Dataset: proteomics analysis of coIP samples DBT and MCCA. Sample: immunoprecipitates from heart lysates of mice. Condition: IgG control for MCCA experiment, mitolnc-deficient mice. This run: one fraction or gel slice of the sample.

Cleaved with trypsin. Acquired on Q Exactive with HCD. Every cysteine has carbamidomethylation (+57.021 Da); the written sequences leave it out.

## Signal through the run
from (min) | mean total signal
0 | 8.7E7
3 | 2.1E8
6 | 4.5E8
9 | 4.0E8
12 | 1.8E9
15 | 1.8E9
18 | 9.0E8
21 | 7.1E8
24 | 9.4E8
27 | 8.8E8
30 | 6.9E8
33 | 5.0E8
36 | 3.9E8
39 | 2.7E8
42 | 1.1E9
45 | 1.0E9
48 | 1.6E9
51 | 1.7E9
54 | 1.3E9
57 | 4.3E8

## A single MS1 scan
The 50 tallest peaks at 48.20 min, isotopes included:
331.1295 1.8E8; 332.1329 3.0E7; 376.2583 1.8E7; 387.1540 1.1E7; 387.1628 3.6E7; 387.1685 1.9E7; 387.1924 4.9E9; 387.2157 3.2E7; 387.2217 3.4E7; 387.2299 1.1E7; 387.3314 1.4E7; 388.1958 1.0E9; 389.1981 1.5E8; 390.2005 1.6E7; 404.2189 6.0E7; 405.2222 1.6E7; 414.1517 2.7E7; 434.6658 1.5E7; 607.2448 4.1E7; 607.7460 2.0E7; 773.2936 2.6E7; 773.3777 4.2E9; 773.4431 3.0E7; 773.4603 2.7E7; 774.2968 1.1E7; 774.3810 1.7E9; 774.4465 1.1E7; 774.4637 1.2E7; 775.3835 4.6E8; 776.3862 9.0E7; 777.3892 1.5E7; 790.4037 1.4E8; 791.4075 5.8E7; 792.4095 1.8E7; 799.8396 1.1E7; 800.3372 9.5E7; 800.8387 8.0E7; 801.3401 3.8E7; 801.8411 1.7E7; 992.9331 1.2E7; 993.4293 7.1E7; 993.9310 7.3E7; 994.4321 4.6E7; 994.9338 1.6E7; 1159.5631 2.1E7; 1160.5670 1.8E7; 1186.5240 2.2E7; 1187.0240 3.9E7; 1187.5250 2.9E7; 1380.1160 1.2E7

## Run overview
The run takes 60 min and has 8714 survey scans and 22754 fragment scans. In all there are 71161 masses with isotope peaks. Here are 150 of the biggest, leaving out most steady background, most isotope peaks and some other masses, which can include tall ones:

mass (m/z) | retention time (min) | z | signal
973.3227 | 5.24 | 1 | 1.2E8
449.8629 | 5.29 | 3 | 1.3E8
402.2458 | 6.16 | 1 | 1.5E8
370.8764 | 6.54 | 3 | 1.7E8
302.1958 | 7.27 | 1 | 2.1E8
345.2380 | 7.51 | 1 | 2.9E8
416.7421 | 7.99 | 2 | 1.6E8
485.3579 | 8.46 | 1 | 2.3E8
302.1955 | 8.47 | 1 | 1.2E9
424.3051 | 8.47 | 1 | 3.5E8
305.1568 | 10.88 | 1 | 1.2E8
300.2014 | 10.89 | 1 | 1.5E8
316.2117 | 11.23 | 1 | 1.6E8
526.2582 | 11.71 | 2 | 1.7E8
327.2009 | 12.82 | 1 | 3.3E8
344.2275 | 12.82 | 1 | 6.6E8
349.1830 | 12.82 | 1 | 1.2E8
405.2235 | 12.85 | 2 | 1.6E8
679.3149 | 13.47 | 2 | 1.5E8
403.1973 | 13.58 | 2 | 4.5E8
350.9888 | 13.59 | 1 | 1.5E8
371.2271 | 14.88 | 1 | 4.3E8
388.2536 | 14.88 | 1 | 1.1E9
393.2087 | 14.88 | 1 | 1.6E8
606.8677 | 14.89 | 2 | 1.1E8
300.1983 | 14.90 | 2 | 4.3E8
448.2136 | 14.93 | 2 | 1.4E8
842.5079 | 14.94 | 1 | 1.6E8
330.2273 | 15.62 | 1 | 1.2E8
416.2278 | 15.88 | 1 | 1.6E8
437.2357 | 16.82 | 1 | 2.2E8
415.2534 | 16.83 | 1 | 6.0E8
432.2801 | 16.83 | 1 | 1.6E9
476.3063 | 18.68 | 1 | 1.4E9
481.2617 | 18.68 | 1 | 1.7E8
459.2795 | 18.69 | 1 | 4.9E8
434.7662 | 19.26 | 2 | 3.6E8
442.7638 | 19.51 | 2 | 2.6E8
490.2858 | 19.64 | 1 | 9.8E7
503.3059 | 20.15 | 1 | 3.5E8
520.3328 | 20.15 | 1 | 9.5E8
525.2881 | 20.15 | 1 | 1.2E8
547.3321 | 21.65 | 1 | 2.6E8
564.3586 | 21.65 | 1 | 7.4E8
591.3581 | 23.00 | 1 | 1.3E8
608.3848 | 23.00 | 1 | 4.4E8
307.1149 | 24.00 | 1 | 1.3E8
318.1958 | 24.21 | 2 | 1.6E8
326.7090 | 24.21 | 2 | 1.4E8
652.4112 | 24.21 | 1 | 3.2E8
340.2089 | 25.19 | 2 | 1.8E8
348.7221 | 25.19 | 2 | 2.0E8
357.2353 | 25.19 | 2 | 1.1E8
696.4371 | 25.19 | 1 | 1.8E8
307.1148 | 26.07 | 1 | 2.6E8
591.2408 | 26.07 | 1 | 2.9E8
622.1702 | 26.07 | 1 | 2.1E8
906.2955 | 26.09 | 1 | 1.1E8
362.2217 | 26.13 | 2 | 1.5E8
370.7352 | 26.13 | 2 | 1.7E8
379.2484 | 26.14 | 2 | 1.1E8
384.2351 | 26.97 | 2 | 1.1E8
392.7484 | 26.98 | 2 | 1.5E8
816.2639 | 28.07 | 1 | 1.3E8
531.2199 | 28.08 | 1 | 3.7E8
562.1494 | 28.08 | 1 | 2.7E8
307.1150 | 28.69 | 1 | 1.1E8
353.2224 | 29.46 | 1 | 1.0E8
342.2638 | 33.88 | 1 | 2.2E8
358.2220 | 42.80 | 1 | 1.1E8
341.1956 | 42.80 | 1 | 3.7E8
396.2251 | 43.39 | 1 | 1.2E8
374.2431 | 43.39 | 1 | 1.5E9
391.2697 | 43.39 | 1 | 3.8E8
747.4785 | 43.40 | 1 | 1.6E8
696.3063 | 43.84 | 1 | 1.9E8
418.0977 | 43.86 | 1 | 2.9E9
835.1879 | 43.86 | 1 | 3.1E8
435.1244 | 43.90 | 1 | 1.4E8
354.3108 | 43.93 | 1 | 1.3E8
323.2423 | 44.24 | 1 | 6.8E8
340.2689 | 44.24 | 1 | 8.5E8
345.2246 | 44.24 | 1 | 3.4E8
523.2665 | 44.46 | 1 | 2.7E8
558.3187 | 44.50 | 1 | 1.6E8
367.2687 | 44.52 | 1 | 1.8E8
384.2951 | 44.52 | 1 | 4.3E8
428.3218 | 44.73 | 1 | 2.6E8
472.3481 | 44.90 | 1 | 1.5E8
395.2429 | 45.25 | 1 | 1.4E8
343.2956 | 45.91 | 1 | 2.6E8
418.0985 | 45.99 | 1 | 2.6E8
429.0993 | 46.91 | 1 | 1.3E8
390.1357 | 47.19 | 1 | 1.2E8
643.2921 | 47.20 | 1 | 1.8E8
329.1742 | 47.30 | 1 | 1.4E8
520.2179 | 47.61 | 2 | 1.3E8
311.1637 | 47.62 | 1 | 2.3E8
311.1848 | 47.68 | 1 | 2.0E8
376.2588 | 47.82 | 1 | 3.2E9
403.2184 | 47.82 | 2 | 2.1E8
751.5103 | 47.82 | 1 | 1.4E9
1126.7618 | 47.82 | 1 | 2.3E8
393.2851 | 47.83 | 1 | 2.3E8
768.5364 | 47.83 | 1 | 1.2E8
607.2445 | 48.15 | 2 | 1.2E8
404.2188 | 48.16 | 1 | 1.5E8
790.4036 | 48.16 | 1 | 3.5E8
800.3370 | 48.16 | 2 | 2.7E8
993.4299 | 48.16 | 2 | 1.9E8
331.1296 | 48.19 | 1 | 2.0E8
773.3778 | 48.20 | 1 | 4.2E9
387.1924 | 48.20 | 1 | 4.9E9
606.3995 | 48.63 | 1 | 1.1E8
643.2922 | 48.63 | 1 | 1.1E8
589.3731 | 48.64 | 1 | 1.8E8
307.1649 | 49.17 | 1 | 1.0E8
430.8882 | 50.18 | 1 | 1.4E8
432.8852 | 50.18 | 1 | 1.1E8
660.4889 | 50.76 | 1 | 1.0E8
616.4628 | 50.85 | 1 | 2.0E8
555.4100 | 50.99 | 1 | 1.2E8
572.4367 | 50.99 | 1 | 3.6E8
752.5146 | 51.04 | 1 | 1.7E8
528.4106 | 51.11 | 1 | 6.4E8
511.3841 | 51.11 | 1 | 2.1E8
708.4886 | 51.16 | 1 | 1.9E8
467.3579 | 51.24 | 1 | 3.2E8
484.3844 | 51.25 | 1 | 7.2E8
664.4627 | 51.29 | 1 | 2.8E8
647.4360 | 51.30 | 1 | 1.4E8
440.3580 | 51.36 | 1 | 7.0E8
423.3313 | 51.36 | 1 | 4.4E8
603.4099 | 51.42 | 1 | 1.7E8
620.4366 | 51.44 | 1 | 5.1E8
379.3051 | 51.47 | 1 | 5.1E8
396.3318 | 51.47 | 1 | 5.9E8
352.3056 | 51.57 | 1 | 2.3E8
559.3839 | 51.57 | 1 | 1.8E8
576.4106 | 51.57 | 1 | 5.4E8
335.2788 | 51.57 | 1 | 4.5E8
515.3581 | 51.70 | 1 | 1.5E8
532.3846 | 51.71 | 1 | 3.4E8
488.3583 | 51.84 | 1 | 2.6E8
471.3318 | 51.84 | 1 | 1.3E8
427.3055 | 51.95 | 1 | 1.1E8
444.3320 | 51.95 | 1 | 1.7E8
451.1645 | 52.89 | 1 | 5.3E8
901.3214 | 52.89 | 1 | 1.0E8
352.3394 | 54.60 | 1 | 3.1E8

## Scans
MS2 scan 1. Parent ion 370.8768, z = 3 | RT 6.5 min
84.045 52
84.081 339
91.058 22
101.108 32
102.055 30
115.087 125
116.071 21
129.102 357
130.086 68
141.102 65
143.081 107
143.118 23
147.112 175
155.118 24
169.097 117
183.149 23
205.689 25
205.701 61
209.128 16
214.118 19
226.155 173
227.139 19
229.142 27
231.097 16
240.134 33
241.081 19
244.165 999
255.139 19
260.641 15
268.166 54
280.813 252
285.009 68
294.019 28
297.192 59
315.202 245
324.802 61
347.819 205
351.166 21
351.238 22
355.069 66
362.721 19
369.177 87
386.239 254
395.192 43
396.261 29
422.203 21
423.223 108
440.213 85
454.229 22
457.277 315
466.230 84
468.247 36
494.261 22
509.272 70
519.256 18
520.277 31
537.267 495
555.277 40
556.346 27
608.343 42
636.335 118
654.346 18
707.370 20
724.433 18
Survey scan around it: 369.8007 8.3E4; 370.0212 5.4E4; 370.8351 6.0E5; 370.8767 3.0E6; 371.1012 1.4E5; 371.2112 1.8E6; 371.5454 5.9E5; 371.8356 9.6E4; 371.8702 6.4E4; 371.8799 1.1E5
Putative peptide: EEKPAVAAAPK
Match probability: 99%
From: Alpha-crystallin B chain (Cryab, P23927)
Assignments: y1 = 147.112, y2 = 244.165, y3 = 315.202, y4 = 386.239, y5 = 457.277, y5 2+ = 229.142, y6 = 556.346, y8 = 724.433, y8 2+ = 362.721, b5 = 555.277, b6 = 654.346, y1-H2O = 129.102, y1-NH3 = 130.086, y2-H2O = 226.155, y2-NH3 = 227.139, y3-H2O = 297.192, b2-H2O = 241.081, b3-H2O = 369.177, b4-H2O = 466.230, b5-H2O = 537.267, b6-H2O = 636.335, b7-H2O = 707.370, a1 = 102.055, a2 = 231.097, int. AA-CO = 115.087, int. PA-CO = 141.102, int. AA = 143.081, int. PA = 169.097, int. AAA = 214.118, int. AAP = 240.134, int. PAV = 268.166, int. KPAV = 396.261, immonium E-H2O = 84.045, immonium K-NH3 = 84.081, immonium K = 101.108

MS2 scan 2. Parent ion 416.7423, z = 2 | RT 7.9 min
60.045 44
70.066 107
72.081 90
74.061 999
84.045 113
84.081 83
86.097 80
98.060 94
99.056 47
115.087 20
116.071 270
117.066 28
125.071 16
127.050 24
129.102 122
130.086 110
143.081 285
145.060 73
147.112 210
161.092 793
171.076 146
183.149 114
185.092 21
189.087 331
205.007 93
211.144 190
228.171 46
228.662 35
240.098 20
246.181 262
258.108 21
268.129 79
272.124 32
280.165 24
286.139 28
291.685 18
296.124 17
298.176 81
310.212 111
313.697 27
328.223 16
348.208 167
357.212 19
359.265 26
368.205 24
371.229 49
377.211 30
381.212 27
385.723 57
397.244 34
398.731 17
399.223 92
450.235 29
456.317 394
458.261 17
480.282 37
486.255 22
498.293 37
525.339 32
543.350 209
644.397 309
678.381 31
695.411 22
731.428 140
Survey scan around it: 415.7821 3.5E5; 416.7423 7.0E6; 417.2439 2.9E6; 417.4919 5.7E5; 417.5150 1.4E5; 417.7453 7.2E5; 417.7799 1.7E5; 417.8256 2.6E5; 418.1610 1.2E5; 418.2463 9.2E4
Putative peptide: TSTSPIVK
Match probability: 99%
From: Igk protein (Igk, Q58EU8)
Assignments: y1 = 147.112, y2 = 246.181, y3 = 359.265, y4 = 456.317, y4 2+ = 228.662, y5 = 543.350, y6 = 644.397, y7 = 731.428, b2 = 189.087, y1-H2O = 129.102, y1-NH3 = 130.086, y2-H2O = 228.171, y5-H2O = 525.339, y6-H2O 2+ = 313.697, y7-H2O 2+ = 357.212, b2-H2O = 171.076, b3-H2O = 272.124, a1 = 74.061, a2 = 161.092, int. PI-CO = 183.149, int. SP = 185.092, int. PI = 211.144, int. TSP-H2O = 268.129, int. SPI-H2O = 280.165, int. TSP = 286.139, int. SPI = 298.176, int. PIV = 310.212, int. SPIV = 397.244, int. TSPI = 399.223, immonium S = 60.045, immonium P = 70.066, immonium V = 72.081, immonium K-NH3 = 84.081, immonium L/I = 86.097

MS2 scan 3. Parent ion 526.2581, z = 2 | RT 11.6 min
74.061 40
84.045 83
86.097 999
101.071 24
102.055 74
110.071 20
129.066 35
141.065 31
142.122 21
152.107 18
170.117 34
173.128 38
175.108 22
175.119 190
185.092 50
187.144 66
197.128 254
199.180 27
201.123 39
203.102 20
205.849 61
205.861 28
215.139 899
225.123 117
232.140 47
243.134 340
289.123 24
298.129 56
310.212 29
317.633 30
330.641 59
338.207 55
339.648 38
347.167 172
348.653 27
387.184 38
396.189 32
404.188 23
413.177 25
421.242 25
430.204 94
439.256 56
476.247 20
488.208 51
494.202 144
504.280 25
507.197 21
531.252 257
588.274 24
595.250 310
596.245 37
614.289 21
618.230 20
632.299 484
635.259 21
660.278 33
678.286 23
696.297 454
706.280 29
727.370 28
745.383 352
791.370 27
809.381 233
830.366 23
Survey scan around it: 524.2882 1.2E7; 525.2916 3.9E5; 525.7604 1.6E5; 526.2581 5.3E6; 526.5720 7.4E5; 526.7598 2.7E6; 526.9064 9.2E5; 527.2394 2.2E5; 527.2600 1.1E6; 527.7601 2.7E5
Putative peptide: ELLTTM[Oxidation]GDR
Match probability: 99%
From: Myosin regulatory light chain 12B (Myl12b, Q3THE2) (or a close relative)
Assignments: y1 = 175.119, y3 = 347.167, y4 = 494.202, y5 = 595.250, y5 2+ = 298.129, y6 = 696.297, y6 2+ = 348.653, y7 = 809.381, b2 = 243.134, y4-CH4SO = 430.204, y5-CH4SO = 531.252, y5-H2O 2+ = 289.123, y6-CH4SO = 632.299, y6-H2O = 678.286, y6-H2O 2+ = 339.648, y7-CH4SO = 745.383, y7-H2O = 791.370, y7-H2O 2+ = 396.189, b2-H2O = 225.123, b3-H2O = 338.207, b4-H2O = 439.256, a1 = 102.055, a2 = 215.139, int. TT-CO = 175.108, int. TT-H2O = 185.092, int. TT = 203.102, immonium T = 74.061, immonium E-H2O = 84.045, immonium L/I = 86.097

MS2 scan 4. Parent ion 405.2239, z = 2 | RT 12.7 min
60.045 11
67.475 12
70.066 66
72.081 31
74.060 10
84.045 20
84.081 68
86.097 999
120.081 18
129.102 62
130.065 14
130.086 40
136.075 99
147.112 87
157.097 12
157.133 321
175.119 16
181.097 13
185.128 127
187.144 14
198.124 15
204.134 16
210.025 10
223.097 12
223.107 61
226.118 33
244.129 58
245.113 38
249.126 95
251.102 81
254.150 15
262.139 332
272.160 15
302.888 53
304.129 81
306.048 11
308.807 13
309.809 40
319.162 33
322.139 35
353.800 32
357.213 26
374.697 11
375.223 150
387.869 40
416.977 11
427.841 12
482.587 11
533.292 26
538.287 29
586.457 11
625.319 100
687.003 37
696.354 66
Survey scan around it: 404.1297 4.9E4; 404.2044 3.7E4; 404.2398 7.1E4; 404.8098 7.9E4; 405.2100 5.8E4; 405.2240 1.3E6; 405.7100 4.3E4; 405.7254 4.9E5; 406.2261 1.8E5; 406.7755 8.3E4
Putative peptide: LASYLDK
Match probability: 99%
From: Keratin, type I cytoskeletal 10 (KRT10, P13645, Homo sapiens) (or a close relative), a common contaminant
Assignments: y1 = 147.112, y2 = 262.139, y3 = 375.223, y4 = 538.287, y5 = 625.319, y6 = 696.354, b2 = 185.128, b3 = 272.160, y1-H2O = 129.102, y1-NH3 = 130.086, y2-H2O = 244.129, y2-NH3 = 245.113, y3-H2O = 357.213, b3-H2O = 254.150, a2 = 157.133, int. SY-CO = 223.107, int. SY = 251.102, int. ASY-H2O = 304.129, int. ASY = 322.139, immonium S = 60.045, immonium K-NH3 = 84.081, immonium L/I = 86.097, immonium Y = 136.075

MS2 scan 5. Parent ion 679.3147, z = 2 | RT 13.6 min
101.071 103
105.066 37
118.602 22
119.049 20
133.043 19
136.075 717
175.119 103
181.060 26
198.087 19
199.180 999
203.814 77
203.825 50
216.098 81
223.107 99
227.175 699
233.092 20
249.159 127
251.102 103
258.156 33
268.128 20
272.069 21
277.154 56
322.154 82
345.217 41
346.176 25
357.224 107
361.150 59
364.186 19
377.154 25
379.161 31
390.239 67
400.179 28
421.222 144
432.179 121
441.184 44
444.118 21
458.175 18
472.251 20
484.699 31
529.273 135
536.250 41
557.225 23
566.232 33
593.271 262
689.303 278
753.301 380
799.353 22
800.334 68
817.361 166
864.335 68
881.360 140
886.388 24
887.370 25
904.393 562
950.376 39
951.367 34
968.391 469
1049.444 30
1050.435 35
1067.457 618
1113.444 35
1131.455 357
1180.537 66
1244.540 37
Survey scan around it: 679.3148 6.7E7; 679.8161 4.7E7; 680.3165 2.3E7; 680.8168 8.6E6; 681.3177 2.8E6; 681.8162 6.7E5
Putative peptide: ILYSQCGDVM[Oxidation]R
Match probability: 99%
From: Myosin light polypeptide 6 (Myl6, Q60605)
Assignments: y1 = 175.119, y2 = 322.154, y3 = 421.222, y4 = 536.250, y5 = 593.271, y6 = 753.301, y6 2+ = 377.154, y7 = 881.360, y7 2+ = 441.184, y8 = 968.391, y8 2+ = 484.699, y9 = 1131.455, y9 2+ = 566.232, y10 = 1244.540, b2 = 227.175, b3 = 390.239, y2-CH4SO = 258.156, y3-CH4SO = 357.224, y4-CH4SO = 472.251, y5-CH4SO = 529.273, y6-CH4SO = 689.303, y7-CH4SO = 817.361, y7-NH3 = 864.335, y7-H2O 2+ = 432.179, y8-CH4SO = 904.393, y8-H2O = 950.376, y8-NH3 = 951.367, y9-CH4SO = 1067.457, y9-H2O = 1113.444, y9-H2O 2+ = 557.225, y10-CH4SO = 1180.537, a2 = 199.180, int. SQ-H2O = 198.087, int. SQ = 216.098, int. YS-CO = 223.107, int. YS-H2O = 233.092, int. LY-CO = 249.159, int. YS = 251.102, int. LY = 277.154, int. LYS-H2O = 346.176, int. YSQ-H2O = 361.150, int. LYS = 364.186, int. YSQ = 379.161, immonium Q = 101.071, immonium C(cam) = 133.043, immonium Y = 136.075

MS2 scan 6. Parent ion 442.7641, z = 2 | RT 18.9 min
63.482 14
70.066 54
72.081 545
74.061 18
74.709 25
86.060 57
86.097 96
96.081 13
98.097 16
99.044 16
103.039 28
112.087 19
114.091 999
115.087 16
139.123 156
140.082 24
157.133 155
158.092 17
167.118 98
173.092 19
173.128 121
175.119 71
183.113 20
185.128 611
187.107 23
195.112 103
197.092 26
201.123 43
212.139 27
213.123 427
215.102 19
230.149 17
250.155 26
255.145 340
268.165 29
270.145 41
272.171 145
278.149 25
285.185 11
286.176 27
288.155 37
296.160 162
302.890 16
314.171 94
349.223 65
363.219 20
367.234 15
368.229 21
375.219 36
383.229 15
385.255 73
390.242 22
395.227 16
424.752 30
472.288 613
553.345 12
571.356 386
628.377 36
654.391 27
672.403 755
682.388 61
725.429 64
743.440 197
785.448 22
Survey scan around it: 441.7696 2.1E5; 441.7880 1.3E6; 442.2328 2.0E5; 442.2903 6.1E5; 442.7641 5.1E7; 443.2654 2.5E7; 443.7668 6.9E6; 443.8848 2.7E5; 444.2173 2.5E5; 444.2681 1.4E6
Putative peptide: [Acetyl]-VATVSLPR
Match probability: 80%
From: Trypsin (P00761, Sus scrofa), a common contaminant, if the peptide is right
Assignments: y1 = 175.119, y2 = 272.171, y3 = 385.255, y4 = 472.288, y5 = 571.356, y6 = 672.403, y7 = 743.440, b2 = 213.123, b3 = 314.171, y1-NH3 = 158.092, y2-NH3 = 255.145, y3-NH3 = 368.229, y5-H2O = 553.345, y6-H2O = 654.391, y7-H2O = 725.429, y7-H2O 2+ = 363.219, b2-H2O = 195.112, b3-H2O = 296.160, b4-H2O = 395.227, a1 = 114.091, a2 = 185.128, int. AT = 173.092, int. TV-CO = 173.128, int. TV-H2O = 183.113, int. VS = 187.107, int. TV = 201.123, int. TVS-H2O = 270.145, int. TVS = 288.155, immonium P = 70.066, immonium V = 72.081, immonium T = 74.061, immonium L/I = 86.097, immonium R-NH3 = 112.087

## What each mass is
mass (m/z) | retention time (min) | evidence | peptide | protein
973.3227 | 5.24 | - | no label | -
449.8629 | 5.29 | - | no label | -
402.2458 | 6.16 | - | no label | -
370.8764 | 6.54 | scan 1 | EEKPAVAAAPK | Cryab
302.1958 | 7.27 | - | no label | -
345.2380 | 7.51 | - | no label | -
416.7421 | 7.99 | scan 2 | TSTSPIVK | Igk
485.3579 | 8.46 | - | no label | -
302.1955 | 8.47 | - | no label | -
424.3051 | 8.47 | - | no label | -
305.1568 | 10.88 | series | likely an ethoxylated polymer, in a series 44.026 Da apart in neutral mass | -
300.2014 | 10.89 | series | likely an ethoxylated polymer, in a series 44.026 Da apart in neutral mass | -
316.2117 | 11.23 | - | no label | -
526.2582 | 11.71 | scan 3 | ELLTTM[Oxidation]GDR | Myl12b (or a close relative)
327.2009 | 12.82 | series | likely an ethoxylated polymer, in a series 44.026 Da apart in neutral mass | -
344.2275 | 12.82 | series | likely an ethoxylated polymer, in a series 44.026 Da apart in neutral mass | -
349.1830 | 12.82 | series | likely an ethoxylated polymer, in a series 44.026 Da apart in neutral mass | -
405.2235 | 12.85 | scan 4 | LASYLDK | KRT10 of Homo sapiens (or a close relative), a contaminant
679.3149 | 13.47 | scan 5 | ILYSQCGDVM[Oxidation]R | Myl6
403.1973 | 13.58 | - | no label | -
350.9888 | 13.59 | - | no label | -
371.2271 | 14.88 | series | likely an ethoxylated polymer, in a series 44.026 Da apart in neutral mass | -
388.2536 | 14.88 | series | likely an ethoxylated polymer, in a series 44.026 Da apart in neutral mass | -
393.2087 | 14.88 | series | likely an ethoxylated polymer, in a series 44.026 Da apart in neutral mass | -
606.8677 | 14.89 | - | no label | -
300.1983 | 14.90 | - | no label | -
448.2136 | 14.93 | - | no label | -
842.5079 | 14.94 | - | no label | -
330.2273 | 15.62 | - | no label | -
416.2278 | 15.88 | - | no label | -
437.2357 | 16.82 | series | likely an ethoxylated polymer, in a series 44.026 Da apart in neutral mass | -
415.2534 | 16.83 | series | likely an ethoxylated polymer, in a series 44.026 Da apart in neutral mass | -
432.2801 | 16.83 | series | likely an ethoxylated polymer, in a series 44.026 Da apart in neutral mass | -
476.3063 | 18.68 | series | likely an ethoxylated polymer, in a series 44.026 Da apart in neutral mass | -
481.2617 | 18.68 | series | likely an ethoxylated polymer, in a series 44.026 Da apart in neutral mass | -
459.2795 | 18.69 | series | likely an ethoxylated polymer, in a series 44.026 Da apart in neutral mass | -
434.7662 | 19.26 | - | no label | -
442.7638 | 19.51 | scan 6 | [Acetyl]-VATVSLPR (uncertain) | Trypsin (P00761) of Sus scrofa, a contaminant, if the peptide is right
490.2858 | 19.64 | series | likely an ethoxylated polymer, in a series 44.026 Da apart in neutral mass | -
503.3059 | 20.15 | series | likely an ethoxylated polymer, in a series 44.026 Da apart in neutral mass | -
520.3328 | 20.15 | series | likely an ethoxylated polymer, in a series 44.026 Da apart in neutral mass | -
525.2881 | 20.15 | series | likely an ethoxylated polymer, in a series 44.026 Da apart in neutral mass | -
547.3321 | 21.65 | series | likely an ethoxylated polymer, in a series 44.026 Da apart in neutral mass | -
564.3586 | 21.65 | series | likely an ethoxylated polymer, in a series 44.026 Da apart in neutral mass | -
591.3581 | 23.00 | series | likely an ethoxylated polymer, in a series 44.026 Da apart in neutral mass | -
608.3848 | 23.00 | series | likely an ethoxylated polymer, in a series 44.026 Da apart in neutral mass | -
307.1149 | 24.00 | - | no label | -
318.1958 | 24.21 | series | likely an ethoxylated polymer, in a series 44.026 Da apart in neutral mass | -
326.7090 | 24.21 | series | likely an ethoxylated polymer, in a series 44.026 Da apart in neutral mass | -
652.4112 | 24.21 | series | likely an ethoxylated polymer, in a series 44.026 Da apart in neutral mass | -
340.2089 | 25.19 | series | likely an ethoxylated polymer, in a series 44.026 Da apart in neutral mass | -
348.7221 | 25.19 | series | likely an ethoxylated polymer, in a series 44.026 Da apart in neutral mass | -
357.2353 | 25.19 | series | likely an ethoxylated polymer, in a series 44.026 Da apart in neutral mass | -
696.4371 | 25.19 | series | likely an ethoxylated polymer, in a series 44.026 Da apart in neutral mass | -
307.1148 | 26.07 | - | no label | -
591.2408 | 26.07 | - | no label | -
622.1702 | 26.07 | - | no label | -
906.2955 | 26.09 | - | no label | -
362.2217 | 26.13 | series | likely an ethoxylated polymer, in a series 44.026 Da apart in neutral mass | -
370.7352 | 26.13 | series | likely an ethoxylated polymer, in a series 44.026 Da apart in neutral mass | -
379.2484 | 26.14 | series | likely an ethoxylated polymer, in a series 44.026 Da apart in neutral mass | -
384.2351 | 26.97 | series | likely an ethoxylated polymer, in a series 44.026 Da apart in neutral mass | -
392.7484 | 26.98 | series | likely an ethoxylated polymer, in a series 44.026 Da apart in neutral mass | -
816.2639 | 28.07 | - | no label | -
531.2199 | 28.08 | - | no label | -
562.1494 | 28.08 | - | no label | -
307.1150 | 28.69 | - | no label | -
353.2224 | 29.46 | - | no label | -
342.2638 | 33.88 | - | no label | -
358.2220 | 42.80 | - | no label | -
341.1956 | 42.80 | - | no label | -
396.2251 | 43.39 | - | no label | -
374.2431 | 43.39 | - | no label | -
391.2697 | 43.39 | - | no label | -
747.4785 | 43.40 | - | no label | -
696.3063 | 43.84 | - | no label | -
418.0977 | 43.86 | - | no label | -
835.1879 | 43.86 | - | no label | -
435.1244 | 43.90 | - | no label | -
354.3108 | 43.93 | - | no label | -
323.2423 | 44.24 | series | likely an ethoxylated polymer, in a series 44.026 Da apart in neutral mass | -
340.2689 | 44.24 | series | likely an ethoxylated polymer, in a series 44.026 Da apart in neutral mass | -
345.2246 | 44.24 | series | likely an ethoxylated polymer, in a series 44.026 Da apart in neutral mass | -
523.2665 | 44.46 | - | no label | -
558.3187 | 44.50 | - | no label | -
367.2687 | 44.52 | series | likely an ethoxylated polymer, in a series 44.026 Da apart in neutral mass | -
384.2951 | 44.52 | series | likely an ethoxylated polymer, in a series 44.026 Da apart in neutral mass | -
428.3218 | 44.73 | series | likely an ethoxylated polymer, in a series 44.026 Da apart in neutral mass | -
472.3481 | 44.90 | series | likely an ethoxylated polymer, in a series 44.026 Da apart in neutral mass | -
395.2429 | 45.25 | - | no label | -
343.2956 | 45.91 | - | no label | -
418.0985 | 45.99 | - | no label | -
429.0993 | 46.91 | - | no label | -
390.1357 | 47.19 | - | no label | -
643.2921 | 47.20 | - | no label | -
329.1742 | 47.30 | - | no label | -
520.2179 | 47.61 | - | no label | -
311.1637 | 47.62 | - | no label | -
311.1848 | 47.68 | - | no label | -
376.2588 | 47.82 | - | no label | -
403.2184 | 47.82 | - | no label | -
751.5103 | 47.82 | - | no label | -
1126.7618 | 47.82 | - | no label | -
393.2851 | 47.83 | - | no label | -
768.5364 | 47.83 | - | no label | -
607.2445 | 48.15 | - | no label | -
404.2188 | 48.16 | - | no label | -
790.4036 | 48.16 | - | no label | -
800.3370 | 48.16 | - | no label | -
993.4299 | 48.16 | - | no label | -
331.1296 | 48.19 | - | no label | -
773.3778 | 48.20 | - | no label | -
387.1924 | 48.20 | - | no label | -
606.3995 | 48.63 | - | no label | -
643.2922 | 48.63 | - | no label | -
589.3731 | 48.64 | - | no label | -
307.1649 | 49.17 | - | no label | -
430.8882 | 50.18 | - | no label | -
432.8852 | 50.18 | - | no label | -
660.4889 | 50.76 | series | likely an ethoxylated polymer, in a series 44.026 Da apart in neutral mass | -
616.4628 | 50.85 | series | likely an ethoxylated polymer, in a series 44.026 Da apart in neutral mass | -
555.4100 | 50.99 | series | likely an ethoxylated polymer, in a series 44.026 Da apart in neutral mass | -
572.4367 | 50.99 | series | likely an ethoxylated polymer, in a series 44.026 Da apart in neutral mass | -
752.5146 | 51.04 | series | likely an ethoxylated polymer, in a series 44.026 Da apart in neutral mass | -
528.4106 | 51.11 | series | likely an ethoxylated polymer, in a series 44.026 Da apart in neutral mass | -
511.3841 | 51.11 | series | likely an ethoxylated polymer, in a series 44.026 Da apart in neutral mass | -
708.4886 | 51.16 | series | likely an ethoxylated polymer, in a series 44.026 Da apart in neutral mass | -
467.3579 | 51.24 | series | likely an ethoxylated polymer, in a series 44.026 Da apart in neutral mass | -
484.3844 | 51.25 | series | likely an ethoxylated polymer, in a series 44.026 Da apart in neutral mass | -
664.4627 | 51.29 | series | likely an ethoxylated polymer, in a series 44.026 Da apart in neutral mass | -
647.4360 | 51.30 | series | likely an ethoxylated polymer, in a series 44.026 Da apart in neutral mass | -
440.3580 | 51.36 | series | likely an ethoxylated polymer, in a series 44.026 Da apart in neutral mass | -
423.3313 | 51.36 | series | likely an ethoxylated polymer, in a series 44.026 Da apart in neutral mass | -
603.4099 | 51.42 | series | likely an ethoxylated polymer, in a series 44.026 Da apart in neutral mass | -
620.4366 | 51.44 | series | likely an ethoxylated polymer, in a series 44.026 Da apart in neutral mass | -
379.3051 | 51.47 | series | likely an ethoxylated polymer, in a series 44.026 Da apart in neutral mass | -
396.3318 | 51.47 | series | likely an ethoxylated polymer, in a series 44.026 Da apart in neutral mass | -
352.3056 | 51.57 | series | likely an ethoxylated polymer, in a series 44.026 Da apart in neutral mass | -
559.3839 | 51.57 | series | likely an ethoxylated polymer, in a series 44.026 Da apart in neutral mass | -
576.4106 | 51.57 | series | likely an ethoxylated polymer, in a series 44.026 Da apart in neutral mass | -
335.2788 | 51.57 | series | likely an ethoxylated polymer, in a series 44.026 Da apart in neutral mass | -
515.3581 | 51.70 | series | likely an ethoxylated polymer, in a series 44.026 Da apart in neutral mass | -
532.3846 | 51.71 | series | likely an ethoxylated polymer, in a series 44.026 Da apart in neutral mass | -
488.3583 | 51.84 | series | likely an ethoxylated polymer, in a series 44.026 Da apart in neutral mass | -
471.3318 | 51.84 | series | likely an ethoxylated polymer, in a series 44.026 Da apart in neutral mass | -
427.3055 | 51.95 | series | likely an ethoxylated polymer, in a series 44.026 Da apart in neutral mass | -
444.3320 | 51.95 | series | likely an ethoxylated polymer, in a series 44.026 Da apart in neutral mass | -
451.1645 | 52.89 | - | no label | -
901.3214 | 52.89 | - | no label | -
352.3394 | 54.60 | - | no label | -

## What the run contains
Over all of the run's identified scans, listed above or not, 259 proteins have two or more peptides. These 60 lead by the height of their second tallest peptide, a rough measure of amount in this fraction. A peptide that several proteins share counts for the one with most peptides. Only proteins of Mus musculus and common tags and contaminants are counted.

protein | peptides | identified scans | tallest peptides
Myosin light polypeptide 6 (Myl6, Q60605) | 13 | 175 | 3.6E8 1.5E8 9.6E7
Keratin, type II cytoskeletal 1 (KRT1, P04264, Homo sapiens), a common contaminant | 41 | 143 | 8.5E7 8.3E7 8.0E7
Keratin, type I cytoskeletal 10 (KRT10, P13645, Homo sapiens), a common contaminant | 32 | 109 | 1.6E8 8.3E7 6.3E7
Myosin regulatory light chain 12B (Myl12b, Q3THE2) | 13 | 100 | 1.7E8 7.0E7 6.1E7
Trypsin (P00761, Sus scrofa), a common contaminant | 9 | 101 | 5.4E9 6.9E7 1.0E7
Beta-globin (Hbb-bs, A8DUK4) | 14 | 95 | 6.4E7 6.1E7 3.4E7
Myosin light chain 4 (Myl4, P09541) | 12 | 36 | 7.5E7 5.6E7 4.1E7
Alpha-crystallin B chain (Cryab, P23927) | 19 | 122 | 1.7E8 5.3E7 2.3E7
ADP/ATP translocase 1 (Slc25a4, P48962) | 23 | 61 | 7.6E7 5.0E7 3.3E7
Myoglobin (Mb, P04247) | 14 | 66 | 4.0E7 4.0E7 1.8E7
ATP synthase peripheral stalk subunit OSCP, mitochondrial (Atp5po, Q9DB20) | 15 | 72 | 4.7E7 3.5E7 2.1E7
Keratin, type II cytoskeletal 2 epidermal (KRT2, P35908, Homo sapiens), a common contaminant | 32 | 54 | 4.3E7 3.5E7 3.5E7
Igk protein (Igk, Q58EU8) | 27 | 70 | 1.6E8 3.1E7 1.6E7
Keratin, type I cytoskeletal 9 (KRT9, P35527, Homo sapiens), a common contaminant | 27 | 62 | 2.4E7 2.3E7 1.4E7
Myosin regulatory light chain 2, ventricular/cardiac muscle isoform (Myl2, P51667) | 13 | 28 | 2.5E7 2.3E7 6.8E6
Cytochrome c oxidase subunit NDUFA4 (Ndufa4, Q62425) | 7 | 22 | 2.8E7 2.1E7 1.5E7
Hemoglobin subunit alpha (Hba, P01942) | 8 | 47 | 6.8E7 1.8E7 6.8E6
ATP synthase peripheral stalk subunit b, mitochondrial (Atp5pb, Q9CQQ7) | 12 | 38 | 6.3E7 1.6E7 1.1E7
ATP synthase peripheral stalk subunit d, mitochondrial (Atp5pd, Q9DCX2) | 7 | 16 | 2.9E7 1.6E7 6.6E6
Small ribosomal subunit protein uS17 (Rps11, P62281) | 10 | 15 | 2.2E7 1.6E7 1.1E7
Cytochrome c oxidase subunit 2 (Mtco2, P00405) | 5 | 14 | 4.0E7 1.3E7 5.7E6
Immunoglobulin kappa chain variable 6-17 (Igkv6-17, P01633) | 4 | 6 | 2.0E7 1.3E7 6.6E6
Thioredoxin-dependent peroxide reductase, mitochondrial (Prdx3, P20108) | 9 | 28 | 2.0E7 1.1E7 2.7E6
Histone H3.3 (H3-3a, P84244) (or a close relative) | 4 | 6 | 1.9E7 1.1E7 4.2E6
Large ribosomal subunit protein eL33 (Rpl35a, O55142) | 3 | 3 | 1.4E7 1.1E7 2.9E6
Immunoglobulin G-binding protein G (spg, P06654, Streptococcus sp.), a common contaminant | 11 | 37 | 1.5E7 1.0E7 7.2E6
Myosin light chain 3 (Myl3, P09542) | 9 | 19 | 1.9E7 9.5E6 6.7E6
Adenylate kinase isoenzyme 1 (Ak1, Q9R0Y5) | 11 | 31 | 9.5E6 8.8E6 7.6E6
Cytochrome c oxidase subunit 5B, mitochondrial (Cox5b, P19536) | 3 | 7 | 8.7E6 8.3E6 7.7E5
Fatty acid-binding protein, heart (Fabp3, P11404) | 5 | 8 | 1.1E7 7.7E6 6.0E6
Ras-related protein Rab-1A (Rab1a, P62821) | 10 | 16 | 1.5E7 7.6E6 2.4E6
Peroxiredoxin-1 (Prdx1, P35700) | 8 | 17 | 9.9E6 7.5E6 6.3E6
Histone H2B type 1-C/E/G (H2bc4, Q6ZWY9) (or a close relative) | 6 | 12 | 1.1E7 7.1E6 5.4E6
Large ribosomal subunit protein eL28 (Rpl28, P41105) | 9 | 12 | 1.1E7 7.0E6 6.8E6
Solute carrier family 25 member 3 (Slc25a3, Q8VEM8) | 4 | 5 | 6.7E6 6.6E6 1.2E6
Keratin, type II cytoskeletal 5 (KRT5, P13647, Homo sapiens), a common contaminant | 14 | 16 | 6.9E6 6.4E6 3.5E6
ATP synthase F(1) complex subunit gamma, mitochondrial (Atp5f1c, Q91VR2) | 10 | 15 | 1.0E7 6.2E6 2.2E6
ATP synthase F(1) complex subunit delta, mitochondrial (Atp5f1d, Q9D3D9) | 3 | 3 | 1.1E7 6.1E6 0
Large ribosomal subunit protein eL20 (Rpl18a, P62717) | 8 | 16 | 9.6E6 6.0E6 5.4E6
Small ribosomal subunit protein eS26 (Rps26, P62855) | 4 | 5 | 1.8E7 6.0E6 9.0E5
Keratin, type I cytoskeletal 14 (KRT14, P02533, Homo sapiens), a common contaminant | 11 | 14 | 6.6E6 5.6E6 5.4E6
Large ribosomal subunit protein uL14 (Rpl23, P62830) | 6 | 11 | 1.4E7 5.5E6 3.6E6
Large ribosomal subunit protein eL27 (Rpl27, P61358) | 3 | 4 | 5.9E6 5.4E6 3.7E5
ADP-ribosylation factor 1 (Arf1, P84078) (or a close relative) | 7 | 16 | 8.8E6 5.3E6 5.1E6
Small ribosomal subunit protein uS11 (Rps14, P62264) | 5 | 8 | 1.4E7 5.3E6 1.8E6
Mitochondrial pyruvate carrier 2 (Mpc2, Q9D023) | 9 | 41 | 7.5E6 5.2E6 5.2E6
Myosin-6 (Myh6, Q02566) | 32 | 46 | 6.8E6 5.1E6 4.8E6
Peroxiredoxin-2 (Prdx2, Q61171) | 11 | 21 | 9.9E6 5.0E6 4.4E6
Dermatopontin (Dpt, Q9QZZ6) | 5 | 11 | 5.1E7 5.0E6 4.2E6
Small ribosomal subunit protein mS26 (Mrps26, Q80ZS3) | 8 | 9 | 5.3E6 5.0E6 2.6E6
Small ribosomal subunit protein uS12 (Rps23, P62267) | 4 | 4 | 5.8E6 4.9E6 3.7E6
Myosin regulatory light chain 2, atrial isoform (Myl7, Q9QVP4) | 8 | 19 | 8.2E6 4.8E6 2.0E6
Large ribosomal subunit protein uL5 (Rpl11, Q9CXW4) | 4 | 8 | 7.1E6 4.8E6 1.1E6
Small ribosomal subunit protein mS25 (Mrps25, Q9D125) | 5 | 6 | 5.0E6 4.8E6 6.1E5
Ig kappa chain V-II region 2S1.3 (P01629) | 2 | 5 | 4.9E6 4.7E6
Ras-related protein Rab-10 (Rab10, P61027) | 5 | 6 | 5.0E6 4.3E6 3.9E6
Small ribosomal subunit protein bS6m (Mrps6, P58064) | 4 | 5 | 8.7E6 4.3E6 2.3E6
Small ribosomal subunit protein uS15 (Rps13, P62301) | 5 | 7 | 4.4E6 4.2E6 3.2E6
Igk protein (Igk, I6L978) | 2 | 4 | 4.3E6 4.2E6
Mitochondrial fission process protein 1 (Mtfp1, Q9CRB8) | 7 | 15 | 4.7E6 4.1E6 1.9E6